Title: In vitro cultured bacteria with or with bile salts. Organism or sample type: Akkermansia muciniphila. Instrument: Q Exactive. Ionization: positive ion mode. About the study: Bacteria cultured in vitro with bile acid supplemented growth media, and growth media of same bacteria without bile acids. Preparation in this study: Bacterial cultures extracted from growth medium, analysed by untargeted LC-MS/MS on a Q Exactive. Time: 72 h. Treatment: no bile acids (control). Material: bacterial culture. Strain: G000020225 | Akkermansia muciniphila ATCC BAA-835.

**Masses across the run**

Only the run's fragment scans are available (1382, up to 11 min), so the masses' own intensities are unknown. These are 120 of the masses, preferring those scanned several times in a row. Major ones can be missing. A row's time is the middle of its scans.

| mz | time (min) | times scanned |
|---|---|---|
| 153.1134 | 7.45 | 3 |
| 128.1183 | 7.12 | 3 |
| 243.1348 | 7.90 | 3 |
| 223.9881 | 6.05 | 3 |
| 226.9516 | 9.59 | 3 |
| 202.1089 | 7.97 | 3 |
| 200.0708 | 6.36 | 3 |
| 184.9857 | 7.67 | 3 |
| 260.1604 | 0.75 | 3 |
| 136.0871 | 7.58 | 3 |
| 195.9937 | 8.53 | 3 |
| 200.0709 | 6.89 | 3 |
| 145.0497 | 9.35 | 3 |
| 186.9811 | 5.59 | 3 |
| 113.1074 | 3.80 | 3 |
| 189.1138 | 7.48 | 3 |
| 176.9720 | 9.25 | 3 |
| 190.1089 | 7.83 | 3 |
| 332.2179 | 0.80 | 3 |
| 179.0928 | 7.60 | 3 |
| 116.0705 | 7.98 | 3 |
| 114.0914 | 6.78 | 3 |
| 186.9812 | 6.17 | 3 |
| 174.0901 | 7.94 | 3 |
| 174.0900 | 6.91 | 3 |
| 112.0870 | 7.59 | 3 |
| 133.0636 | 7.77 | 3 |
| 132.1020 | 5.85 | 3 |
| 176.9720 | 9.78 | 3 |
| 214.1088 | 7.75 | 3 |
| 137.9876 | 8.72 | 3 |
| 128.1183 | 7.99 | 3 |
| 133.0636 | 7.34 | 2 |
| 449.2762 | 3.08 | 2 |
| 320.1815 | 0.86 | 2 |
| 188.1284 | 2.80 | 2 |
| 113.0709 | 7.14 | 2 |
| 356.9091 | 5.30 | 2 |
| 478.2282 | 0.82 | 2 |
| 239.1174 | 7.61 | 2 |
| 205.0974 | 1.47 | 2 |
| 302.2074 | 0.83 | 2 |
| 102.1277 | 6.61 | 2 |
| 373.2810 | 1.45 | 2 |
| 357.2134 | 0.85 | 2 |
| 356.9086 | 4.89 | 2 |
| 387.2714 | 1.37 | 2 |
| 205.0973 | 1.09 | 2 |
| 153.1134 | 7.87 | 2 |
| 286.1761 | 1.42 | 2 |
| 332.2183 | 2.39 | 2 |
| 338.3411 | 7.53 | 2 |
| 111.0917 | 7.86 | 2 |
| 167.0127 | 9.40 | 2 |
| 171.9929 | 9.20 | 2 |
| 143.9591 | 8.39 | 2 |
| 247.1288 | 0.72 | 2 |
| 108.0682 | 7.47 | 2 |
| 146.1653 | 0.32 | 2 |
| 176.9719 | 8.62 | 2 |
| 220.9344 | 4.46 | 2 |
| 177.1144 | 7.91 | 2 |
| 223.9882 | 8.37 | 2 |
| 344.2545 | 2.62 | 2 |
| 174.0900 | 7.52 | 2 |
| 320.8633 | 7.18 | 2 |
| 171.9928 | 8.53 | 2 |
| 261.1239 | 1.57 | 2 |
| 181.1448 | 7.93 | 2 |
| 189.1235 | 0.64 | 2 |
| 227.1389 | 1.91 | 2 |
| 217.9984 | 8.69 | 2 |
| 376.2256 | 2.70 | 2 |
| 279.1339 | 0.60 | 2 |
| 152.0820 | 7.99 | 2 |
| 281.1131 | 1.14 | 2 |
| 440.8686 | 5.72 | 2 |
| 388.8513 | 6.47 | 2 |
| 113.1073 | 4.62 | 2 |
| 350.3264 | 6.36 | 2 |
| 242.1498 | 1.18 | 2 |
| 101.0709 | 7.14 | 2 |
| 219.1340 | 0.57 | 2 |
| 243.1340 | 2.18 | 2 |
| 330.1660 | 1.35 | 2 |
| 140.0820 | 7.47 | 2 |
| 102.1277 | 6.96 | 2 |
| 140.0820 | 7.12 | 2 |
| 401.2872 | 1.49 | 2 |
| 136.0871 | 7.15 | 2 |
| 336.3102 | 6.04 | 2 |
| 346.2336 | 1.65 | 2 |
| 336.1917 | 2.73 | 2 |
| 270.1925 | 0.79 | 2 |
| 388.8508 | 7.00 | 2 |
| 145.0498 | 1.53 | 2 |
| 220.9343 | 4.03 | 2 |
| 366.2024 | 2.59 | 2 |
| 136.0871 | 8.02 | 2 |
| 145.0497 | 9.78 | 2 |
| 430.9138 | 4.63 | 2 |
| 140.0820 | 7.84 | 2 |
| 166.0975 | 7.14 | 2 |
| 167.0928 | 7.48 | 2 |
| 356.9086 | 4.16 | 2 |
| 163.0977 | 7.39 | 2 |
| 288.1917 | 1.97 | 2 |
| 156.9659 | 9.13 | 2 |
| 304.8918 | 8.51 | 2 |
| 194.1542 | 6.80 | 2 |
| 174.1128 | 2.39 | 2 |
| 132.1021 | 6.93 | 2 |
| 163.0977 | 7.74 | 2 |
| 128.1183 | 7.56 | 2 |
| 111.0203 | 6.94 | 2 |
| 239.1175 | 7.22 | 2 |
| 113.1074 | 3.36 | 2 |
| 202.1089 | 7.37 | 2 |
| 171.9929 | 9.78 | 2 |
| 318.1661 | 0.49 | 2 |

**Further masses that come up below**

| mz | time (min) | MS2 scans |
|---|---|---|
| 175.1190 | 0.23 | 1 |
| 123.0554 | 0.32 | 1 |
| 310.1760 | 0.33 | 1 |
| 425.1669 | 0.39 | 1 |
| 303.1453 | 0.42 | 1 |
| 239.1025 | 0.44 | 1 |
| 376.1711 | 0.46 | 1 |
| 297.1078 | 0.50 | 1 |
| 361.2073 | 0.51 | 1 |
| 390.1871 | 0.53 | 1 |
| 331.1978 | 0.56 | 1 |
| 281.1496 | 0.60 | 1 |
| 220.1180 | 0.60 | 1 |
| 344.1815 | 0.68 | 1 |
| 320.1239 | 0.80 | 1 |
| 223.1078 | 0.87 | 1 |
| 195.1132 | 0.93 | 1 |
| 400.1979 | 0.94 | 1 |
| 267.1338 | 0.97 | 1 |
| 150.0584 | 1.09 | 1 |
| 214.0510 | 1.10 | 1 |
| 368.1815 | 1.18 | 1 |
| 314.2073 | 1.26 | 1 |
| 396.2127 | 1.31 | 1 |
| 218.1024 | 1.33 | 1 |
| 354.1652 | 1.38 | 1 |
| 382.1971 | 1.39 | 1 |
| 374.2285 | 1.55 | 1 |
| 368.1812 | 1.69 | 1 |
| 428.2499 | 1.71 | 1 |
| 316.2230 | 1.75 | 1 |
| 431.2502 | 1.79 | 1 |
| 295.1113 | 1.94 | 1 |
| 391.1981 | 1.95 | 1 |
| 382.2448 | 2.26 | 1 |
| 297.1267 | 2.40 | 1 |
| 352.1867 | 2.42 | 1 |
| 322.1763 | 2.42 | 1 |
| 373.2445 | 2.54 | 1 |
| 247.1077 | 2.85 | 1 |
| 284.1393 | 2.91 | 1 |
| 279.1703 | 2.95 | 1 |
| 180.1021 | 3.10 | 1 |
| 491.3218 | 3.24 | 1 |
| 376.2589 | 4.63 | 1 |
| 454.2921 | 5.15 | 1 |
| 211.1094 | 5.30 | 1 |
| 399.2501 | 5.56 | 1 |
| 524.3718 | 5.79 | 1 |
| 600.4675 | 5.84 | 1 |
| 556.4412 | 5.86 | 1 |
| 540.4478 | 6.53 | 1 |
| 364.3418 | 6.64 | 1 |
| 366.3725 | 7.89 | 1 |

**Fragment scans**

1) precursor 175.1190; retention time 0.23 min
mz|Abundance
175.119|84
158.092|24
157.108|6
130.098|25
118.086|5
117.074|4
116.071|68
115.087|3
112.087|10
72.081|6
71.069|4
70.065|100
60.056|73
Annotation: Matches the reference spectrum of Arginine. Formula C6H14N4O2, ion [M+H]+, structure N=C(N)NCCCC(N)C(=O)O.
Peak formulas, by exact mass:
70.065: C4H8N+ loss of C2H7N3O2
72.081: C4H10N+ loss of C2H5N3O2
112.087: C5H10N3+ loss of CH5NO2
115.087: C5H11N2O+ loss of CH4N2O
116.071: C5H10NO2+ (piece *CCCC(N)C(=O)O)
130.098: C5H12N3O+ loss of CH3NO
157.108: C6H13N4O+ loss of H2O
158.092: C6H12N3O2+ loss of NH3
175.119: C6H15N4O2+ precursor

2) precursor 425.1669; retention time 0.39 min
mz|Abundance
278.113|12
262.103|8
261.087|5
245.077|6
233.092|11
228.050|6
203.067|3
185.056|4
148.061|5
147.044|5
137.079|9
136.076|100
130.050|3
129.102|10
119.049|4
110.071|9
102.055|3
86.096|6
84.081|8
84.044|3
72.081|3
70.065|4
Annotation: Tentatively Tyr-Asn-Glu, NC(=O)CC(NC(=O)C(N)Cc1ccc(O)cc1)C(=O)NC(CCC(=O)O)C(=O)O or a related isomer (C18H24N4O8, [M+H]+). (p = 0.60).
Peak formulas, by exact mass:
70.065: C4H8N+
84.081: C5H10N+
86.096: C5H12N+
110.071: C5H8N3+
129.102: C6H13N2O+
136.076: C8H10NO+
147.044: C9H7O2+
148.061: C5H10NO4+
228.050: C9H10NO6+ loss of C9H15N3O2
233.092: C12H13N2O3+ loss of C6H12N2O5
245.077: C9H13N2O6+ loss of C9H12N2O2
261.087: C13H13N2O4+ loss of C5H12N2O4
262.103: C9H16N3O6+ loss of C9H9NO2
278.113: C13H16N3O4+ loss of C5H9NO4

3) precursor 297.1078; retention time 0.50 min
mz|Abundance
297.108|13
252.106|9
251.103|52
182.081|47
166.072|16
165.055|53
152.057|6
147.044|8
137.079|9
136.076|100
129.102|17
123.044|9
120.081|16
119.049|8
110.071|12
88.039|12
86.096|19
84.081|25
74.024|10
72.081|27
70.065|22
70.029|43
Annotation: [M+H]+ of C13H16N2O6; best candidate, uncertain: NC(CC(=O)NC(Cc1ccc(O)cc1)C(=O)O)C(=O)O. (p = 0.60).
Ranked candidates for C13H16N2O6 [M+H]+:
NC(CC(=O)NC(Cc1ccc(O)cc1)C(=O)O)C(=O)O (0.60)
Aspartyltyrosine, NC(CC(=O)O)C(=O)NC(Cc1ccc(O)cc1)C(=O)O (0.09)
other (0.31)
Peak formulas, by exact mass:
70.029: C3H4NO+
70.065: C4H8N+
72.081: C4H10N+
74.024: C2H4NO2+
84.081: C5H10N+
86.096: C5H12N+
88.039: C3H6NO2+
119.049: C8H7O+ loss of C5H10N2O5
120.081: C8H10N+ loss of C5H7NO6
123.044: C7H7O2+ loss of C6H10N2O4
129.102: C6H13N2O+ loss of C7H4O5
136.076: C8H10NO+ loss of C5H7NO5
147.044: C9H7O2+ loss of C4H10N2O4
165.055: C9H9O3+ loss of C4H8N2O3
182.081: C9H12NO3+ loss of C4H5NO3
251.103: C12H15N2O4+ loss of CH2O2
297.108: C13H17N2O6+ precursor

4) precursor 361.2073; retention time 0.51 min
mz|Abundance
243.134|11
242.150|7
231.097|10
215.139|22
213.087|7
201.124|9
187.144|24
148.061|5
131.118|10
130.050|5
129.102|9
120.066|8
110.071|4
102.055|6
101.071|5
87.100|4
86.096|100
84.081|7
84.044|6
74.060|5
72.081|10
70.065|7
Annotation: Tentatively Leu-Gln-Thr, CC(C)CC(N)C(=O)NC(CCC(N)=O)C(=O)NC(C(=O)O)C(C)O or a related isomer (C15H28N4O6, [M+H]+). (p = 0.52).
Ranked candidates for C15H28N4O6 [M+H]+:
Leu-Gln-Thr, CC(C)CC(N)C(=O)NC(CCC(N)=O)C(=O)NC(C(=O)O)C(C)O (0.33)
Leu-Thr-Gln, CC(C)CC(N)C(=O)NC(C(=O)NC(CCC(N)=O)C(=O)O)C(C)O (0.05)
Ile-Gln-Thr, CCC(C)C(N)C(=O)NC(CCC(N)=O)C(=O)NC(C(=O)O)C(C)O (0.05)
other (0.57)
Peak formulas, by exact mass:
70.065: C4H8N+
72.081: C4H10N+
74.060: C3H8NO+
84.044: C4H6NO+
84.081: C5H10N+
86.096: C5H12N+
101.071: C4H9N2O+
102.055: C4H8NO2+
110.071: C5H8N3+
120.066: C4H10NO3+
129.102: C6H13N2O+
130.050: C5H8NO3+
131.118: C6H15N2O+
148.061: C5H10NO4+
187.144: C9H19N2O2+ loss of C6H10N2O4
201.124: C9H17N2O3+ loss of C6H12N2O3
213.087: C9H13N2O4+ loss of C6H16N2O2
215.139: C10H19N2O3+ loss of C5H10N2O3
231.097: C9H15N2O5+ loss of C6H14N2O
242.150: C11H20N3O3+ loss of C4H9NO3
243.134: C11H19N2O4+ loss of C4H10N2O2

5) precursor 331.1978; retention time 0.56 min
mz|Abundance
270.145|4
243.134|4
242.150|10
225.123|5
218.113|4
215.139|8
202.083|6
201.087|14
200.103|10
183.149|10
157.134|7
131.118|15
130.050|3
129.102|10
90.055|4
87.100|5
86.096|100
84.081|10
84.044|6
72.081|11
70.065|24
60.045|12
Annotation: Tentatively Leu-Gln-Ala, CC(C)CC(N)C(=O)NC(CCC(N)=O)C(=O)NC(C)C(=O)O or a related isomer (C14H26N4O5, [M+H]+). (p = 0.51).
Peak formulas, by exact mass:
60.045: C2H6NO+
70.065: C4H8N+
72.081: C4H10N+
84.044: C4H6NO+
84.081: C5H10N+
86.096: C5H12N+
129.102: C6H13N2O+
131.118: C6H15N2O+
157.134: C8H17N2O+ loss of C6H10N2O4
183.149: C10H19N2O+ loss of C4H8N2O4
200.103: C8H14N3O3+ loss of C6H13NO2
201.087: C8H13N2O4+ loss of C6H14N2O
202.083: C7H12N3O4+ loss of C7H15NO
215.139: C10H19N2O3+ loss of C4H8N2O2
225.123: C11H17N2O3+ loss of C3H10N2O2
242.150: C11H20N3O3+ loss of C3H7NO2
270.145: C12H20N3O4+ loss of C2H7NO

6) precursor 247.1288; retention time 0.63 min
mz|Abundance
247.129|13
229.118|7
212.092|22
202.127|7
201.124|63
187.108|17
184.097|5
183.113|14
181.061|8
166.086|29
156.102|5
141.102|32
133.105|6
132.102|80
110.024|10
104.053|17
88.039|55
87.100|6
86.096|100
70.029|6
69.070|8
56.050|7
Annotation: Level 2: aspartylleucine | C10H18N2O5 | [M+H]+ | CC(C)CC(NC(=O)C(N)CC(=O)O)C(=O)O No standard was run, so an isomer is possible. (Organic acids and derivatives / Carboxylic acids and derivatives).
Peak formulas, by exact mass:
56.050: C3H6N+ loss of C7H13NO5
69.070: C5H9+ loss of C5H10N2O5
70.029: C3H4NO+ loss of C7H15NO4
86.096: C5H12N+ loss of C5H7NO5
88.039: C3H6NO2+ loss of C7H13NO3
110.024: C5H4NO2+
132.102: C6H14NO2+ loss of C4H5NO3
141.102: C7H13N2O+ loss of C3H6O4
156.102: C8H14NO2+ loss of C2H5NO3
166.086: C9H12NO2+
183.113: C9H15N2O2+ loss of CH2O2 + H2O
184.097: C9H14NO3+ loss of CH5NO2
187.108: C8H15N2O3+ loss of C2H4O2
201.124: C9H17N2O3+ loss of CH2O2
212.092: C10H14NO4+ loss of H2O + NH3
229.118: C10H17N2O4+ loss of H2O
247.129: C10H19N2O5+ precursor

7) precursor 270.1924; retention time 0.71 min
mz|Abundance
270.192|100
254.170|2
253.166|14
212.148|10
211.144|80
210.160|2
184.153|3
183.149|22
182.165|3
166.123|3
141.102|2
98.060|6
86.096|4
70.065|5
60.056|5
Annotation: Tentatively cyclo(L-Leu-Arg), CC(C)CC1NC(=O)C(CCCNC(=N)N)NC1=O or a related isomer (C12H23N5O2, [M+H]+). (p = 0.51). Likely class: Carboxylic acids and derivatives.
Ranked candidates for C12H23N5O2 [M+H]+:
cyclo(L-Leu-Arg), CC(C)CC1NC(=O)C(CCCNC(=N)N)NC1=O (0.36)
CCC(C)C1NC(=O)C(CCCNC(=N)N)NC1=O (in silico) (0.08)
other (0.56)
Peak formulas, by exact mass:
70.065: C4H8N+
86.096: C5H12N+ loss of C7H12N4O2
98.060: C5H8NO+ loss of C7H16N4O
182.165: C10H20N3+ loss of C2H4N2O2
183.149: C10H19N2O+ loss of C2H5N3O
211.144: C11H19N2O2+ loss of CH5N3
253.166: C12H21N4O2+ loss of NH3
270.192: C12H24N5O2+ precursor

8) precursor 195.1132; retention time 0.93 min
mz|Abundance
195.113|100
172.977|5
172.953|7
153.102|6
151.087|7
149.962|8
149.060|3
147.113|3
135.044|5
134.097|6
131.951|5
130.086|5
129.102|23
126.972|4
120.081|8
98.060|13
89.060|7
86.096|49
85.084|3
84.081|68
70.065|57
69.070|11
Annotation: Tentatively O=C1C2CCCN2C(=O)C2CCCN12 or a related isomer (C10H14N2O2, [M+H]+). (p = 0.58). Likely class: Carboxylic acids and derivatives.
Peak formulas, by exact mass:
69.070: C5H9+ loss of C5H6N2O2
70.065: C4H8N+ loss of C6H7NO2
84.081: C5H10N+ loss of C5H5NO2
86.096: C5H12N+ loss of C5H3NO2
98.060: C5H8NO+ loss of C5H7NO
120.081: C8H10N+ loss of C2H5NO2
129.102: C6H13N2O+ loss of C4H2O
130.086: C6H12NO2+ loss of C4H3N
134.097: C9H12N+ loss of CH3NO2
135.044: C8H7O2+ loss of C2H8N2
149.060: C9H9O2+ loss of CH6N2
151.087: C8H11N2O+ loss of C2H4O
153.102: C8H13N2O+ loss of C2H2O
195.113: C10H15N2O2+ precursor

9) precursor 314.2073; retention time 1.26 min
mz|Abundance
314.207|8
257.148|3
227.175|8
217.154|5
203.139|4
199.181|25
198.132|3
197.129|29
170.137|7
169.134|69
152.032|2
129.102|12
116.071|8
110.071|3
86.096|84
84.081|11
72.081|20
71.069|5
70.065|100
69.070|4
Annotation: Tentatively Pro-Val-Val, CC(C)C(NC(=O)C(NC(=O)C1CCCN1)C(C)C)C(=O)O or a related isomer (C15H27N3O4, [M+H]+). (p = 0.60).
Peak formulas, by exact mass:
70.065: C4H8N+
72.081: C4H10N+
84.081: C5H10N+
86.096: C5H12N+
116.071: C5H10NO2+ loss of C10H18N2O2
129.102: C6H13N2O+ loss of C9H15NO3
169.134: C9H17N2O+ loss of C6H11NO3
197.129: C10H17N2O2+ loss of C5H11NO2
199.181: C11H23N2O+ loss of C4H5NO3
217.154: C10H21N2O3+ loss of C5H7NO
227.175: C12H23N2O2+ loss of C3H5NO2
314.207: C15H28N3O4+ precursor

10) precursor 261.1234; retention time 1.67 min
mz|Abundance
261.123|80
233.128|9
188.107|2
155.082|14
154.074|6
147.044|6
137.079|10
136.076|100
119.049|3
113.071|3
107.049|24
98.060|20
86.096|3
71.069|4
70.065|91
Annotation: Level 2: cyclo(tyrosyl-prolyl) | C14H16N2O3 | [M+H]+ | O=C1C(Cc2ccc(O)cc2)N=C(O)C2CCCN12.
Peak formulas, by exact mass:
70.065: C4H8N+ pyrrolinium (proline/pyrrolidine immonium)
98.060: C5H8NO+ loss of C9H9NO2
107.049: C7H7O+ hydroxybenzyl
113.071: C5H9N2O+ loss of C9H8O2
119.049: C8H7O+ loss of C6H10N2O2
136.076: C8H10NO+ tyrosine immonium
147.044: C9H7O2+ loss of C5H10N2O
155.082: C7H11N2O2+ (piece *C1N=C(O)C2CCCN2C1=O)
188.107: C12H14NO+ loss of C2H3NO2
233.128: C13H17N2O2+ loss of CO
261.123: C14H17N2O3+ precursor

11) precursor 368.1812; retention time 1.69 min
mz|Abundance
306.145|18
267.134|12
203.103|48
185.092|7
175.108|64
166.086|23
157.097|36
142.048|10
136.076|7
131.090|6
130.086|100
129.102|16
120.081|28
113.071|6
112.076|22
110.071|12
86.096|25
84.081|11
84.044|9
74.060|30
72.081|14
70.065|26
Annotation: Tentatively Thr-Thr-Phe, CC(O)C(N)C(=O)NC(C(=O)NC(Cc1ccccc1)C(=O)O)C(C)O or a related isomer (C17H25N3O6, [M+H]+). (p = 0.68). Likely class: Polypeptides.
Peak formulas, by exact mass:
70.065: C4H8N+
72.081: C4H10N+
74.060: C3H8NO+
84.044: C4H6NO+
84.081: C5H10N+
86.096: C5H12N+
110.071: C5H8N3+
112.076: C6H10NO+
113.071: C5H9N2O+
120.081: C8H10N+
129.102: C6H13N2O+
130.086: C6H12NO2+
136.076: C8H10NO+
157.097: C7H13N2O2+
166.086: C9H12NO2+
175.108: C7H15N2O3+ loss of C10H11NO3
185.092: C8H13N2O3+ loss of C9H13NO3
203.103: C8H15N2O4+ loss of C9H11NO2
267.134: C13H19N2O4+ loss of C4H7NO2
306.145: C15H20N3O4+ loss of C2H6O2

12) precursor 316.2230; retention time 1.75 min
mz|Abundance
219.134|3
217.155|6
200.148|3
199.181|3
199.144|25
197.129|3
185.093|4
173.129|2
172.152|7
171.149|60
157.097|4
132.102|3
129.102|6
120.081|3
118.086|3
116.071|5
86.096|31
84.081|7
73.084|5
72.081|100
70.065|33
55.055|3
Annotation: [M+H]+ of C15H29N3O4; probably CC(C)C(N)C(=O)NC(C(=O)NC(C(=O)O)C(C)C)C(C)C or a near isomer. (p = 0.70). Likely class: Polypeptides.
Peak formulas, by exact mass:
70.065: C4H8N+
72.081: C4H10N+
84.081: C5H10N+
86.096: C5H12N+
116.071: C5H10NO2+
129.102: C6H13N2O+ loss of C9H17NO3
157.097: C7H13N2O2+ loss of C8H17NO2
171.149: C9H19N2O+ loss of C6H11NO3
185.093: C8H13N2O3+ loss of C7H17NO
199.144: C10H19N2O2+ loss of C5H11NO2
217.155: C10H21N2O3+ loss of C5H9NO

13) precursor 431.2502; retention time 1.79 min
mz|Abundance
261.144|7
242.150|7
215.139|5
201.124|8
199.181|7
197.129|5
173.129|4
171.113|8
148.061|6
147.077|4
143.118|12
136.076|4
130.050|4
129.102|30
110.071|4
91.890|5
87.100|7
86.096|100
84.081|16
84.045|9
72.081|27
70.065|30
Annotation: Tentatively CCC(C)C(N)C(=O)NC(C)C(=O)NC(C(=O)NC(CCC(=O)O)C(=O)O)C(C)C or a related isomer (C19H34N4O7, [M+H]+). (p = 0.51).
Peak formulas, by exact mass:
70.065: C4H8N+
72.081: C4H10N+
84.045: C4H6NO+
84.081: C5H10N+
86.096: C5H12N+
110.071: C5H8N3+
129.102: C6H13N2O+
136.076: C8H10NO+
143.118: C7H15N2O+
147.077: C5H11N2O3+
148.061: C5H10NO4+
171.113: C8H15N2O2+
197.129: C10H17N2O2+
199.181: C11H23N2O+
201.124: C9H17N2O3+
215.139: C10H19N2O3+
242.150: C11H20N3O3+ loss of C8H15NO4
261.144: C11H21N2O5+ loss of C8H14N2O2

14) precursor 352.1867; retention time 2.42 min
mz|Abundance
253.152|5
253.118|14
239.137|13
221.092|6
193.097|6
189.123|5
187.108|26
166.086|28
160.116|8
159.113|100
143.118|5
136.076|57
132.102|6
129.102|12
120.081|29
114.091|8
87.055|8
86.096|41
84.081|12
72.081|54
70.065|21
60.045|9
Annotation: Tentatively Val-Ser-Phe, CC(C)C(N)C(=O)NC(CO)C(=O)NC(Cc1ccccc1)C(=O)O or a related isomer (C17H25N3O5, [M+H]+). (p = 0.70). Likely class: Polypeptides.
Peak formulas, by exact mass:
60.045: C2H6NO+
70.065: C4H8N+
72.081: C4H10N+
84.081: C5H10N+
86.096: C5H12N+
87.055: C3H7N2O+
114.091: C6H12NO+
120.081: C8H10N+
129.102: C6H13N2O+
132.102: C6H14NO2+
136.076: C8H10NO+
143.118: C7H15N2O+
159.113: C7H15N2O2+ loss of C10H11NO3
166.086: C9H12NO2+ loss of C8H14N2O3
187.108: C8H15N2O3+ loss of C9H11NO2
189.123: C8H17N2O3+ loss of C9H9NO2
193.097: C10H13N2O2+ loss of C7H13NO3
221.092: C11H13N2O3+ loss of C6H13NO2
253.118: C12H17N2O4+ loss of C5H9NO

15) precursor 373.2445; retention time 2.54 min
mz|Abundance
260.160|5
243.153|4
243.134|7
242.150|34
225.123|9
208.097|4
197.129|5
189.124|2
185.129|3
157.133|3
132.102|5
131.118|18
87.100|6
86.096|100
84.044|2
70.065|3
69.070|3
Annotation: Tentatively Gln-Leu-Ile, CCC(C)C(NC(=O)C(CC(C)C)NC(=O)C(N)CCC(N)=O)C(=O)O or a related isomer (C17H32N4O5, [M+H]+). (p = 0.51). Likely class: Carboxylic acids and derivatives.
Peak formulas, by exact mass:
86.096: C5H12N+
131.118: C6H15N2O+
132.102: C6H14NO2+
197.129: C10H17N2O2+ loss of C7H16N2O3
225.123: C11H17N2O3+ loss of C6H16N2O2
242.150: C11H20N3O3+ loss of C6H13NO2
243.134: C11H19N2O4+ loss of C6H14N2O
260.160: C11H22N3O4+ loss of C6H11NO

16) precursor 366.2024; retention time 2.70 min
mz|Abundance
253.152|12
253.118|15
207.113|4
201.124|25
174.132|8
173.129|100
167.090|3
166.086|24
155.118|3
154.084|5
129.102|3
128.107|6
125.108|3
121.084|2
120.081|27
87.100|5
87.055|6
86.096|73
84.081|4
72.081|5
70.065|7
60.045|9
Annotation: Tentatively Ser-Leu-Phe, CC(C)CC(NC(=O)C(N)CO)C(=O)NC(Cc1ccccc1)C(=O)O or a related isomer (C18H27N3O5, [M+H]+). (p = 0.53). Likely class: Polypeptides.
Ranked candidates for C18H27N3O5 [M+H]+:
Ser-Leu-Phe, CC(C)CC(NC(=O)C(N)CO)C(=O)NC(Cc1ccccc1)C(=O)O (0.26)
Ser-Ile-Phe, CCC(C)C(NC(=O)C(N)CO)C(=O)NC(Cc1ccccc1)C(=O)O (0.07)
other (0.67)
Peak formulas, by exact mass:
60.045: C2H6NO+
70.065: C4H8N+
72.081: C4H10N+
86.096: C5H12N+
87.055: C3H7N2O+
120.081: C8H10N+
128.107: C7H14NO+
166.086: C9H12NO2+
173.129: C8H17N2O2+ loss of C10H11NO3
201.124: C9H17N2O3+ loss of C9H11NO2
253.118: C12H17N2O4+ loss of C6H11NO

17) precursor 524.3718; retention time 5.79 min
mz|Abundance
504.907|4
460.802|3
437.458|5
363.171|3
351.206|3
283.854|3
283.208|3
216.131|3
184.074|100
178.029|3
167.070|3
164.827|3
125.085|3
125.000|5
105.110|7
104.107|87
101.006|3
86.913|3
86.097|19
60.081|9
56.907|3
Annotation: [M+H]+ of LPC 18:0, C26H54NO7P (rule-based lipid annotation).
Peak formulas, by exact mass:
60.081: C3H10N+
86.097: C5H12N+
104.107: C5H14NO+
125.000: C2H6O4P+
184.074: C5H15NO4P+

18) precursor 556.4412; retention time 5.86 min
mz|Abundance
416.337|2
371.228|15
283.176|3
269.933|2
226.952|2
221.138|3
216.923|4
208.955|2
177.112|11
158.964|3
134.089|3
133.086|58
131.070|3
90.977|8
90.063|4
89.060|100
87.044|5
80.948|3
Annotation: [M+NH4]+ of C28H58O9; probably Octaethylene glycol monododecyl ether, CCCCCCCCCCCCOCCOCCOCCOCCOCCOCCOCCOCCO or a near isomer. (p = 0.73).
Peak formulas, by exact mass:
87.044: C4H7O2+
89.060: C4H9O2+
133.086: C6H13O3+
177.112: C8H17O4+
371.228: C16H35O9+ loss of C12H27N

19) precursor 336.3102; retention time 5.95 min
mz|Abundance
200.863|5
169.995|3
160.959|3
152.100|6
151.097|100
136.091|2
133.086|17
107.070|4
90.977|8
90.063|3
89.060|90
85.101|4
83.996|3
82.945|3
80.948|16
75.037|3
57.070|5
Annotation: [M+NH4]+ of C18H38O4; probably Triethylene Glycol Monododecyl Ether, CCCCCCCCCCCCOCCOCCOCCO or a near isomer. (p = 0.78). Likely class: Organooxygen compounds.
Peak formulas, by exact mass:
57.070: C4H9+
151.097: C6H15O4+ loss of C12H27N

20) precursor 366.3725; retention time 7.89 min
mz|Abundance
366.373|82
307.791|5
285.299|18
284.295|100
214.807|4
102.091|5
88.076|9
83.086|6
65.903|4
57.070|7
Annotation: [M+H]+ of C24H47NO; probably N-cyclohexyloctadecanamide, CCCCCCCCCCCCCCCCCC(=O)NC1CCCCC1 or a near isomer. (p = 0.78). Likely class: Fatty Acyls.
Peak formulas, by exact mass:
57.070: C4H9+
83.086: C6H11+
88.076: C4H10NO+
102.091: C5H12NO+
284.295: C18H38NO+ loss of C6H10
366.373: C24H48NO+ precursor

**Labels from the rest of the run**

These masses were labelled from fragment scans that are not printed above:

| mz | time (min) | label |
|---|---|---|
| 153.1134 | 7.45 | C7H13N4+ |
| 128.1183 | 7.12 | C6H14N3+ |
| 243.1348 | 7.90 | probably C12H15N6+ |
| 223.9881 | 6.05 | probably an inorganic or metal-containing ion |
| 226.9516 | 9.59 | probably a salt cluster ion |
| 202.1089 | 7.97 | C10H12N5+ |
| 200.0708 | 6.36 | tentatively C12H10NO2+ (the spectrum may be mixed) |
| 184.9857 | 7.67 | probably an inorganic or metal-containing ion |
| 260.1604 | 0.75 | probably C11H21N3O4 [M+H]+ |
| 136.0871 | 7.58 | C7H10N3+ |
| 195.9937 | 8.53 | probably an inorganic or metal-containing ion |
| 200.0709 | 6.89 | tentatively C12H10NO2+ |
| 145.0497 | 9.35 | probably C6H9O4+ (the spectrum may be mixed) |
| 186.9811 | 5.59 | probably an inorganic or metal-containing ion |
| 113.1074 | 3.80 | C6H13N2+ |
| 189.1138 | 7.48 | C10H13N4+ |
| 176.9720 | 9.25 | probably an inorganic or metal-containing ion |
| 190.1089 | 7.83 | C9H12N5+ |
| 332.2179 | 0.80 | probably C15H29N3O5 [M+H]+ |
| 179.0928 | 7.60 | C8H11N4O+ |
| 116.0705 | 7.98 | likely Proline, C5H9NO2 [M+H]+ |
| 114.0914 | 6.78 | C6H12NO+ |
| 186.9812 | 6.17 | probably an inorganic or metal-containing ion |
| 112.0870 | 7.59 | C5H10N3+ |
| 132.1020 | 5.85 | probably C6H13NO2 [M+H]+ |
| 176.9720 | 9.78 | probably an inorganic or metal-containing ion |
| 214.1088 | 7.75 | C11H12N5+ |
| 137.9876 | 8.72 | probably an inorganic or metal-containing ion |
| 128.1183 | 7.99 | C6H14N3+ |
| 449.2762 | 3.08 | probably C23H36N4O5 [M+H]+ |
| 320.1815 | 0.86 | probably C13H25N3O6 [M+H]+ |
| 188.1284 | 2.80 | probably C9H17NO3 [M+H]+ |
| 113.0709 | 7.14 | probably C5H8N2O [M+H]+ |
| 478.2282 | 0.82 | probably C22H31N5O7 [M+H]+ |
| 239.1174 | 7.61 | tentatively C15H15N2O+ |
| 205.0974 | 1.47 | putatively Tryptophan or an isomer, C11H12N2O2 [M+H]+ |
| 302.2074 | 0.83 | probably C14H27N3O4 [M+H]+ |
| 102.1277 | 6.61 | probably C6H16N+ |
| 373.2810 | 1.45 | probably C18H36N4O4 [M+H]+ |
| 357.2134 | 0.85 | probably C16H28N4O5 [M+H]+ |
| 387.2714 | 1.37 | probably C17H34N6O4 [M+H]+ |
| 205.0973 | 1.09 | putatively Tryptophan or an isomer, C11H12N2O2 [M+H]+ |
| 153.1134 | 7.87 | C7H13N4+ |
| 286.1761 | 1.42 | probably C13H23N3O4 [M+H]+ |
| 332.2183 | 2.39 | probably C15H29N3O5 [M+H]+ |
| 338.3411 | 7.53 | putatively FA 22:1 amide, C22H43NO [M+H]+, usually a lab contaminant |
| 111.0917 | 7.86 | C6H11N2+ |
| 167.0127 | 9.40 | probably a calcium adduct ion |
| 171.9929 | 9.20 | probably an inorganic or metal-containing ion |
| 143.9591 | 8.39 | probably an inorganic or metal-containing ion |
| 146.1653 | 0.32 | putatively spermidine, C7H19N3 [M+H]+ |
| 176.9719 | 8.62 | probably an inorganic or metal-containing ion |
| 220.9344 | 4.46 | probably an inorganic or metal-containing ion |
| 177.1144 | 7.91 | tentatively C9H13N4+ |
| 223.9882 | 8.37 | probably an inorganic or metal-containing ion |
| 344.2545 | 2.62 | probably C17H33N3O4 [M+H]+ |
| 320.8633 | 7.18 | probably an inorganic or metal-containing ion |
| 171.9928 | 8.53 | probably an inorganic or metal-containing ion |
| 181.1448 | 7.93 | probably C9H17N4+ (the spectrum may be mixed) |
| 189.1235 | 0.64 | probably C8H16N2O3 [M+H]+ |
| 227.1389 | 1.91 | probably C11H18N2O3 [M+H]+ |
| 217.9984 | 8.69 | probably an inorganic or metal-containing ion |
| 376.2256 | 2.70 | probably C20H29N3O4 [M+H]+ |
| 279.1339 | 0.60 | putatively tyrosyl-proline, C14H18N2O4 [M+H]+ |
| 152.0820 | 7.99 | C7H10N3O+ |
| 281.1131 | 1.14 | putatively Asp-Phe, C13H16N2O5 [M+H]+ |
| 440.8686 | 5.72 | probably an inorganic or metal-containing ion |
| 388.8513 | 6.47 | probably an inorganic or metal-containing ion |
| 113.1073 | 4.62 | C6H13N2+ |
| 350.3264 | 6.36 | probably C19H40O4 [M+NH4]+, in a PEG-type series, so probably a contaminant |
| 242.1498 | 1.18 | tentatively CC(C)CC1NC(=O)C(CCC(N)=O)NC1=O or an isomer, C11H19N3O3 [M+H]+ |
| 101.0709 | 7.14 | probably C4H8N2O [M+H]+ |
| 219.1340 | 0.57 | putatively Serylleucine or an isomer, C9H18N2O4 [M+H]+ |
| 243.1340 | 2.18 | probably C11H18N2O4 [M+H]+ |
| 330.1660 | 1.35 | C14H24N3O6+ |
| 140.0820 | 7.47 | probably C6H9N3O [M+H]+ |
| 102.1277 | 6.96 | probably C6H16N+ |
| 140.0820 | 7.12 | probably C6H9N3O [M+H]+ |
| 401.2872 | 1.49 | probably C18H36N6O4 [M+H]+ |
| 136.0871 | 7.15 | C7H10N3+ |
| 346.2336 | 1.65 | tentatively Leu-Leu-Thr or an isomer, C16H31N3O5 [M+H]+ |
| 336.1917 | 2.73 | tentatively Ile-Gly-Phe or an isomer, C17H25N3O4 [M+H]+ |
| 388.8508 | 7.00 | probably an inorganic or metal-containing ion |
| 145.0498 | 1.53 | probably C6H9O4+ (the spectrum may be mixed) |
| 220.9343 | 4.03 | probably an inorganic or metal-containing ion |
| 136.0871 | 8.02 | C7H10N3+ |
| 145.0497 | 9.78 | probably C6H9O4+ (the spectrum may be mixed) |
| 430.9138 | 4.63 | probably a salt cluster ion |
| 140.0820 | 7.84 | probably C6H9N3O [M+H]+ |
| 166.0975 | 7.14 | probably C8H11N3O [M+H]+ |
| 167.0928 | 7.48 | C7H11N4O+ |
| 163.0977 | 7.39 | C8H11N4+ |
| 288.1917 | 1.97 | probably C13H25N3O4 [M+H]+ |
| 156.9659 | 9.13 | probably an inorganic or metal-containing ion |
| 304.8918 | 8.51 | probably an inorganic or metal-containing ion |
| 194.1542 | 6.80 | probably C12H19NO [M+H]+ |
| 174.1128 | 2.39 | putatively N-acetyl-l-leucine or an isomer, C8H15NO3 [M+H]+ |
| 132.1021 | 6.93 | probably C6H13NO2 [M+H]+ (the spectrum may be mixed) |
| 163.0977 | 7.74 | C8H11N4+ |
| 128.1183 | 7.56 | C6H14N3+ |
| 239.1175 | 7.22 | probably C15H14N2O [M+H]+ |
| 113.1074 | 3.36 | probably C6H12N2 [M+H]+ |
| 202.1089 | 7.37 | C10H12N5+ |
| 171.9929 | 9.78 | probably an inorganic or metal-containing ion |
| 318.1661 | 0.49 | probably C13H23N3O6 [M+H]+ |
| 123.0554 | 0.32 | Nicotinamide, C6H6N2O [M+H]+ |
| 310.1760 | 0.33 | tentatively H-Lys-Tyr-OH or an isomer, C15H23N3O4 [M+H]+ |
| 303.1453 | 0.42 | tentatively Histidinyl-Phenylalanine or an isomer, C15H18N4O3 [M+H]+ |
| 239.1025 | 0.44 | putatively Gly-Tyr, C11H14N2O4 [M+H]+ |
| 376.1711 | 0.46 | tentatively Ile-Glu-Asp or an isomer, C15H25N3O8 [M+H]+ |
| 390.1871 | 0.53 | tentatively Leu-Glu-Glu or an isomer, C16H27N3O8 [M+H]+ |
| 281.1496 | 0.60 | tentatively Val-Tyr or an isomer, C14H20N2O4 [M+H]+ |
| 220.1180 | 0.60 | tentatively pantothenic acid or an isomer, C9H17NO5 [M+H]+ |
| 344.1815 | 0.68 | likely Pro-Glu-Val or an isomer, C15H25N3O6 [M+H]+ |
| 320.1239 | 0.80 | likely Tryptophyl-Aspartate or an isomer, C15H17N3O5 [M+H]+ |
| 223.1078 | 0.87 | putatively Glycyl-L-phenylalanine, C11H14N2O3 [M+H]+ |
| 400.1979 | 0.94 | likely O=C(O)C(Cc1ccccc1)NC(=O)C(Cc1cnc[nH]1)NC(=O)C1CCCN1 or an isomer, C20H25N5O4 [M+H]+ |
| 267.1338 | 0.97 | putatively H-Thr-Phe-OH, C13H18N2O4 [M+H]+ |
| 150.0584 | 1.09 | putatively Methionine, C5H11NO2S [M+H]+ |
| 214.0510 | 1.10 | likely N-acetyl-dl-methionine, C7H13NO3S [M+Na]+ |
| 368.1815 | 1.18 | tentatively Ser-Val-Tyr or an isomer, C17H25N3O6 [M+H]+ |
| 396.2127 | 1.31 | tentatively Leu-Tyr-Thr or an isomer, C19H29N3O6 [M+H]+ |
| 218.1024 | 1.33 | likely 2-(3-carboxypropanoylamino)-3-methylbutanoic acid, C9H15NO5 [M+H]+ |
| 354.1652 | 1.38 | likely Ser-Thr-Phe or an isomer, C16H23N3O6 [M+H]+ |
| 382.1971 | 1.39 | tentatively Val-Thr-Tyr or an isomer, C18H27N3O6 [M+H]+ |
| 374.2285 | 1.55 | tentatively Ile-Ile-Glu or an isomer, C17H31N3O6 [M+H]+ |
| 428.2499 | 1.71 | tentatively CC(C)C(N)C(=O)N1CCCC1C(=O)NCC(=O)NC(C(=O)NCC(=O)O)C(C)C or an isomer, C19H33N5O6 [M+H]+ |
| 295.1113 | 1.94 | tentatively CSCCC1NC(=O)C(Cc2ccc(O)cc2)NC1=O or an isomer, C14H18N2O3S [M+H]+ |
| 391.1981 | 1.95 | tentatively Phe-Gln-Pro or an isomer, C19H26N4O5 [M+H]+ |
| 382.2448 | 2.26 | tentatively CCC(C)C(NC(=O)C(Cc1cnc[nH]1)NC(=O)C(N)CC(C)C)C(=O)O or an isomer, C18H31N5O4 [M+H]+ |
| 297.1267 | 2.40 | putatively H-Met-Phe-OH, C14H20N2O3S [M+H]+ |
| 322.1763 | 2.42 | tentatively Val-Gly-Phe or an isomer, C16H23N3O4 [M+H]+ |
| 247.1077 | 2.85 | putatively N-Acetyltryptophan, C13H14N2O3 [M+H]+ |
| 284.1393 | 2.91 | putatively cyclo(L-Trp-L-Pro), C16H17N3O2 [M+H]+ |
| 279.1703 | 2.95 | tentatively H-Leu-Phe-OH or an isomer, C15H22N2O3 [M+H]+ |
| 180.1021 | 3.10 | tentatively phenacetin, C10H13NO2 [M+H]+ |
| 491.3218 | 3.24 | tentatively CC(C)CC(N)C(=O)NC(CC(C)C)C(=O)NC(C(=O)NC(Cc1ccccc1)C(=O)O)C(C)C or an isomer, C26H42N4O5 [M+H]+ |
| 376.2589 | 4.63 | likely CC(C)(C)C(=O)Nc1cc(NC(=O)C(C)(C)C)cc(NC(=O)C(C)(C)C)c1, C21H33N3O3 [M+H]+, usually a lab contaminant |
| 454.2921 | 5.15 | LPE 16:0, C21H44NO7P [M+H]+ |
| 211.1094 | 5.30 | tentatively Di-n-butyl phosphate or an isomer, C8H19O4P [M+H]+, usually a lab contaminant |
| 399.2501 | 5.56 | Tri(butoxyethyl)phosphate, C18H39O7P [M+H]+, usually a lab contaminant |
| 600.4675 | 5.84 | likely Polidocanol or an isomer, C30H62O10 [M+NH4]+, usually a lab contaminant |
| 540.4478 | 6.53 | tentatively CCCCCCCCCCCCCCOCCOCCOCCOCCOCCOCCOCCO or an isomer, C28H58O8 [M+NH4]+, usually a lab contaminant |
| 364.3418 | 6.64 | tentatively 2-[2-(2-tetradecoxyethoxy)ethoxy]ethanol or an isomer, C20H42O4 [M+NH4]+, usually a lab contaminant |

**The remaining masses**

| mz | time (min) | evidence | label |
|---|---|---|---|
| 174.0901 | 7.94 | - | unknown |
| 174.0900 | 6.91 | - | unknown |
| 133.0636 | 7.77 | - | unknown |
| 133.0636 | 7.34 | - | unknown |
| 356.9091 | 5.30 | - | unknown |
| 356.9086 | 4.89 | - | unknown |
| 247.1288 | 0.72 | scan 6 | putatively aspartylleucine or an isomer, C10H18N2O5 [M+H]+ |
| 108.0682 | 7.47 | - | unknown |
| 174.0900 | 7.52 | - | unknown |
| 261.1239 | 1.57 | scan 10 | putatively cyclo(tyrosyl-prolyl), C14H16N2O3 [M+H]+ |
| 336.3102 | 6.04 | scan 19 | likely Triethylene Glycol Monododecyl Ether or an isomer, C18H38O4 [M+NH4]+, usually a lab contaminant |
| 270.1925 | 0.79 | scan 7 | tentatively cyclo(L-Leu-Arg) or an isomer, C12H23N5O2 [M+H]+ |
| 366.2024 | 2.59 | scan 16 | tentatively Ser-Leu-Phe or an isomer, C18H27N3O5 [M+H]+ |
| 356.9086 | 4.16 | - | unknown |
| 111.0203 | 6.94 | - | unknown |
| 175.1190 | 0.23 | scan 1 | putatively Arginine, C6H14N4O2 [M+H]+ |
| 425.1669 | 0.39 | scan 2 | tentatively Tyr-Asn-Glu or an isomer, C18H24N4O8 [M+H]+ |
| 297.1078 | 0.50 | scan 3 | tentatively NC(CC(=O)NC(Cc1ccc(O)cc1)C(=O)O)C(=O)O, C13H16N2O6 [M+H]+ |
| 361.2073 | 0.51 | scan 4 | tentatively Leu-Gln-Thr or an isomer, C15H28N4O6 [M+H]+ |
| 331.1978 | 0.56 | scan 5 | tentatively Leu-Gln-Ala or an isomer, C14H26N4O5 [M+H]+ |
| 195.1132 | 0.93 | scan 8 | tentatively O=C1C2CCCN2C(=O)C2CCCN12 or an isomer, C10H14N2O2 [M+H]+ |
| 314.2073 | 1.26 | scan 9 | tentatively Pro-Val-Val or an isomer, C15H27N3O4 [M+H]+ |
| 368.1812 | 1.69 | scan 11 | tentatively Thr-Thr-Phe or an isomer, C17H25N3O6 [M+H]+ |
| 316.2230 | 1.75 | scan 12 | likely CC(C)C(N)C(=O)NC(C(=O)NC(C(=O)O)C(C)C)C(C)C or an isomer, C15H29N3O4 [M+H]+ |
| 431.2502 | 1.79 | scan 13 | tentatively CCC(C)C(N)C(=O)NC(C)C(=O)NC(C(=O)NC(CCC(=O)O)C(=O)O)C(C)C or an isomer, C19H34N4O7 [M+H]+ |
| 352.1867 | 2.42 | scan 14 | tentatively Val-Ser-Phe or an isomer, C17H25N3O5 [M+H]+ |
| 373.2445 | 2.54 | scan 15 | tentatively Gln-Leu-Ile or an isomer, C17H32N4O5 [M+H]+ |
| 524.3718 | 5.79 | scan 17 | LPC 18:0, C26H54NO7P [M+H]+ |
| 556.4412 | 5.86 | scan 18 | likely Octaethylene glycol monododecyl ether or an isomer, C28H58O9 [M+NH4]+, usually a lab contaminant |
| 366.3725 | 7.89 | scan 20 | likely N-cyclohexyloctadecanamide or an isomer, C24H47NO [M+H]+, usually a lab contaminant |

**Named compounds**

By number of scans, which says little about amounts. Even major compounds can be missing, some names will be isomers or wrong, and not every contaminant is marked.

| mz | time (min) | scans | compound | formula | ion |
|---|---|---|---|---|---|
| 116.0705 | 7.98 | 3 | likely Proline | C5H9NO2 | [M+H]+ |
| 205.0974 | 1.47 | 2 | putatively Tryptophan or an isomer | C11H12N2O2 | [M+H]+ |
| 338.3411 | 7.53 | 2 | putatively FA 22:1 amide, usually a lab contaminant | C22H43NO | [M+H]+ |
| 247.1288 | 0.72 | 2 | putatively aspartylleucine or an isomer | C10H18N2O5 | [M+H]+ |
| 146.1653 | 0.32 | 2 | putatively spermidine | C7H19N3 | [M+H]+ |
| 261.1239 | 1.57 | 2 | putatively cyclo(tyrosyl-prolyl) | C14H16N2O3 | [M+H]+ |
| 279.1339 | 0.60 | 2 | putatively tyrosyl-proline | C14H18N2O4 | [M+H]+ |
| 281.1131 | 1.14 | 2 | putatively Asp-Phe | C13H16N2O5 | [M+H]+ |
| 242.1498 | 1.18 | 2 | tentatively CC(C)CC1NC(=O)C(CCC(N)=O)NC1=O or an isomer | C11H19N3O3 | [M+H]+ |
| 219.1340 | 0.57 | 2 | putatively Serylleucine or an isomer | C9H18N2O4 | [M+H]+ |
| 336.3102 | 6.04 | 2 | likely Triethylene Glycol Monododecyl Ether or an isomer, usually a lab contaminant | C18H38O4 | [M+NH4]+ |
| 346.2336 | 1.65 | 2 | tentatively Leu-Leu-Thr or an isomer | C16H31N3O5 | [M+H]+ |
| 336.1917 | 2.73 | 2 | tentatively Ile-Gly-Phe or an isomer | C17H25N3O4 | [M+H]+ |
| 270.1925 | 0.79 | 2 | tentatively cyclo(L-Leu-Arg) or an isomer | C12H23N5O2 | [M+H]+ |
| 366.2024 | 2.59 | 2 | tentatively Ser-Leu-Phe or an isomer | C18H27N3O5 | [M+H]+ |
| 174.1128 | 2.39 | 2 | putatively N-acetyl-l-leucine or an isomer | C8H15NO3 | [M+H]+ |
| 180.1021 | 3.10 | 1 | tentatively phenacetin | C10H13NO2 | [M+H]+ |
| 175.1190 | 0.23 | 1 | putatively Arginine | C6H14N4O2 | [M+H]+ |
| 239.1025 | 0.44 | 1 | putatively Gly-Tyr | C11H14N2O4 | [M+H]+ |
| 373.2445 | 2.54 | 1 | tentatively Gln-Leu-Ile or an isomer | C17H32N4O5 | [M+H]+ |
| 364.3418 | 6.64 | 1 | tentatively 2-[2-(2-tetradecoxyethoxy)ethoxy]ethanol or an isomer, usually a lab contaminant | C20H42O4 | [M+NH4]+ |
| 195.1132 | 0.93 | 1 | tentatively O=C1C2CCCN2C(=O)C2CCCN12 or an isomer | C10H14N2O2 | [M+H]+ |
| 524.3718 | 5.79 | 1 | LPC 18:0 | C26H54NO7P | [M+H]+ |
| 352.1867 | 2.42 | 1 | tentatively Val-Ser-Phe or an isomer | C17H25N3O5 | [M+H]+ |
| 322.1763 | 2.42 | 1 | tentatively Val-Gly-Phe or an isomer | C16H23N3O4 | [M+H]+ |
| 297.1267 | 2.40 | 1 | putatively H-Met-Phe-OH | C14H20N2O3S | [M+H]+ |
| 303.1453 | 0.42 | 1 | tentatively Histidinyl-Phenylalanine or an isomer | C15H18N4O3 | [M+H]+ |
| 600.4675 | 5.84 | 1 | likely Polidocanol or an isomer, usually a lab contaminant | C30H62O10 | [M+NH4]+ |
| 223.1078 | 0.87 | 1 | putatively Glycyl-L-phenylalanine | C11H14N2O3 | [M+H]+ |
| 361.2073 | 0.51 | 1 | tentatively Leu-Gln-Thr or an isomer | C15H28N4O6 | [M+H]+ |
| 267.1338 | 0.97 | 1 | putatively H-Thr-Phe-OH | C13H18N2O4 | [M+H]+ |
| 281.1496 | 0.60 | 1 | tentatively Val-Tyr or an isomer | C14H20N2O4 | [M+H]+ |
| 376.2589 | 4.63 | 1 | likely CC(C)(C)C(=O)Nc1cc(NC(=O)C(C)(C)C)cc(NC(=O)C(C)(C)C)c1, usually a lab contaminant | C21H33N3O3 | [M+H]+ |
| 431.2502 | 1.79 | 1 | tentatively CCC(C)C(N)C(=O)NC(C)C(=O)NC(C(=O)NC(CCC(=O)O)C(=O)O)C(C)C or an isomer | C19H34N4O7 | [M+H]+ |
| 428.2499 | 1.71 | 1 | tentatively CC(C)C(N)C(=O)N1CCCC1C(=O)NCC(=O)NC(C(=O)NCC(=O)O)C(C)C or an isomer | C19H33N5O6 | [M+H]+ |
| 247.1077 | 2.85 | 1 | putatively N-Acetyltryptophan | C13H14N2O3 | [M+H]+ |
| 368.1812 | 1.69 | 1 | tentatively Thr-Thr-Phe or an isomer | C17H25N3O6 | [M+H]+ |
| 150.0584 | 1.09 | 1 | putatively Methionine | C5H11NO2S | [M+H]+ |
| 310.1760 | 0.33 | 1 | tentatively H-Lys-Tyr-OH or an isomer | C15H23N3O4 | [M+H]+ |
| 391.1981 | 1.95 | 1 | tentatively Phe-Gln-Pro or an isomer | C19H26N4O5 | [M+H]+ |
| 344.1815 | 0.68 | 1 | likely Pro-Glu-Val or an isomer | C15H25N3O6 | [M+H]+ |
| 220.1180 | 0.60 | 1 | tentatively pantothenic acid or an isomer | C9H17NO5 | [M+H]+ |
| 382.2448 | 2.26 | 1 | tentatively CCC(C)C(NC(=O)C(Cc1cnc[nH]1)NC(=O)C(N)CC(C)C)C(=O)O or an isomer | C18H31N5O4 | [M+H]+ |
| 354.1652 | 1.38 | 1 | likely Ser-Thr-Phe or an isomer | C16H23N3O6 | [M+H]+ |
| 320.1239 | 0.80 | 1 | likely Tryptophyl-Aspartate or an isomer | C15H17N3O5 | [M+H]+ |
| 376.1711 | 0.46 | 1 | tentatively Ile-Glu-Asp or an isomer | C15H25N3O8 | [M+H]+ |
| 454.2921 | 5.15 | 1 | LPE 16:0 | C21H44NO7P | [M+H]+ |
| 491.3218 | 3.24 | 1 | tentatively CC(C)CC(N)C(=O)NC(CC(C)C)C(=O)NC(C(=O)NC(Cc1ccccc1)C(=O)O)C(C)C or an isomer | C26H42N4O5 | [M+H]+ |
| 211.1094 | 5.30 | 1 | tentatively Di-n-butyl phosphate or an isomer, usually a lab contaminant | C8H19O4P | [M+H]+ |
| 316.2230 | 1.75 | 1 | likely CC(C)C(N)C(=O)NC(C(=O)NC(C(=O)O)C(C)C)C(C)C or an isomer | C15H29N3O4 | [M+H]+ |
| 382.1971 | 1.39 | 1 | tentatively Val-Thr-Tyr or an isomer | C18H27N3O6 | [M+H]+ |
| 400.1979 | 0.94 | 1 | likely O=C(O)C(Cc1ccccc1)NC(=O)C(Cc1cnc[nH]1)NC(=O)C1CCCN1 or an isomer | C20H25N5O4 | [M+H]+ |
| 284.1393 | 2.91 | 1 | putatively cyclo(L-Trp-L-Pro) | C16H17N3O2 | [M+H]+ |
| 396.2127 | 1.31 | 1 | tentatively Leu-Tyr-Thr or an isomer | C19H29N3O6 | [M+H]+ |
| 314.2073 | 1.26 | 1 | tentatively Pro-Val-Val or an isomer | C15H27N3O4 | [M+H]+ |
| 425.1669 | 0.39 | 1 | tentatively Tyr-Asn-Glu or an isomer | C18H24N4O8 | [M+H]+ |
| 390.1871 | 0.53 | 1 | tentatively Leu-Glu-Glu or an isomer | C16H27N3O8 | [M+H]+ |
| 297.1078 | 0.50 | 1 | tentatively NC(CC(=O)NC(Cc1ccc(O)cc1)C(=O)O)C(=O)O | C13H16N2O6 | [M+H]+ |
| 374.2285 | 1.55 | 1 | tentatively Ile-Ile-Glu or an isomer | C17H31N3O6 | [M+H]+ |
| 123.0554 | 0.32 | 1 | Nicotinamide | C6H6N2O | [M+H]+ |
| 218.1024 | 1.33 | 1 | likely 2-(3-carboxypropanoylamino)-3-methylbutanoic acid | C9H15NO5 | [M+H]+ |
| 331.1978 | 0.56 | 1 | tentatively Leu-Gln-Ala or an isomer | C14H26N4O5 | [M+H]+ |
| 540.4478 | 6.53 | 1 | tentatively CCCCCCCCCCCCCCOCCOCCOCCOCCOCCOCCOCCO or an isomer, usually a lab contaminant | C28H58O8 | [M+NH4]+ |
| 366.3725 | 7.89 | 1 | likely N-cyclohexyloctadecanamide or an isomer, usually a lab contaminant | C24H47NO | [M+H]+ |
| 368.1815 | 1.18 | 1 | tentatively Ser-Val-Tyr or an isomer | C17H25N3O6 | [M+H]+ |
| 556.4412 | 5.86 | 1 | likely Octaethylene glycol monododecyl ether or an isomer, usually a lab contaminant | C28H58O9 | [M+NH4]+ |
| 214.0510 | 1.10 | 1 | likely N-acetyl-dl-methionine | C7H13NO3S | [M+Na]+ |
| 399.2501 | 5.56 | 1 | Tri(butoxyethyl)phosphate, usually a lab contaminant | C18H39O7P | [M+H]+ |
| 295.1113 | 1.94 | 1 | tentatively CSCCC1NC(=O)C(Cc2ccc(O)cc2)NC1=O or an isomer | C14H18N2O3S | [M+H]+ |
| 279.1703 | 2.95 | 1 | tentatively H-Leu-Phe-OH or an isomer | C15H22N2O3 | [M+H]+ |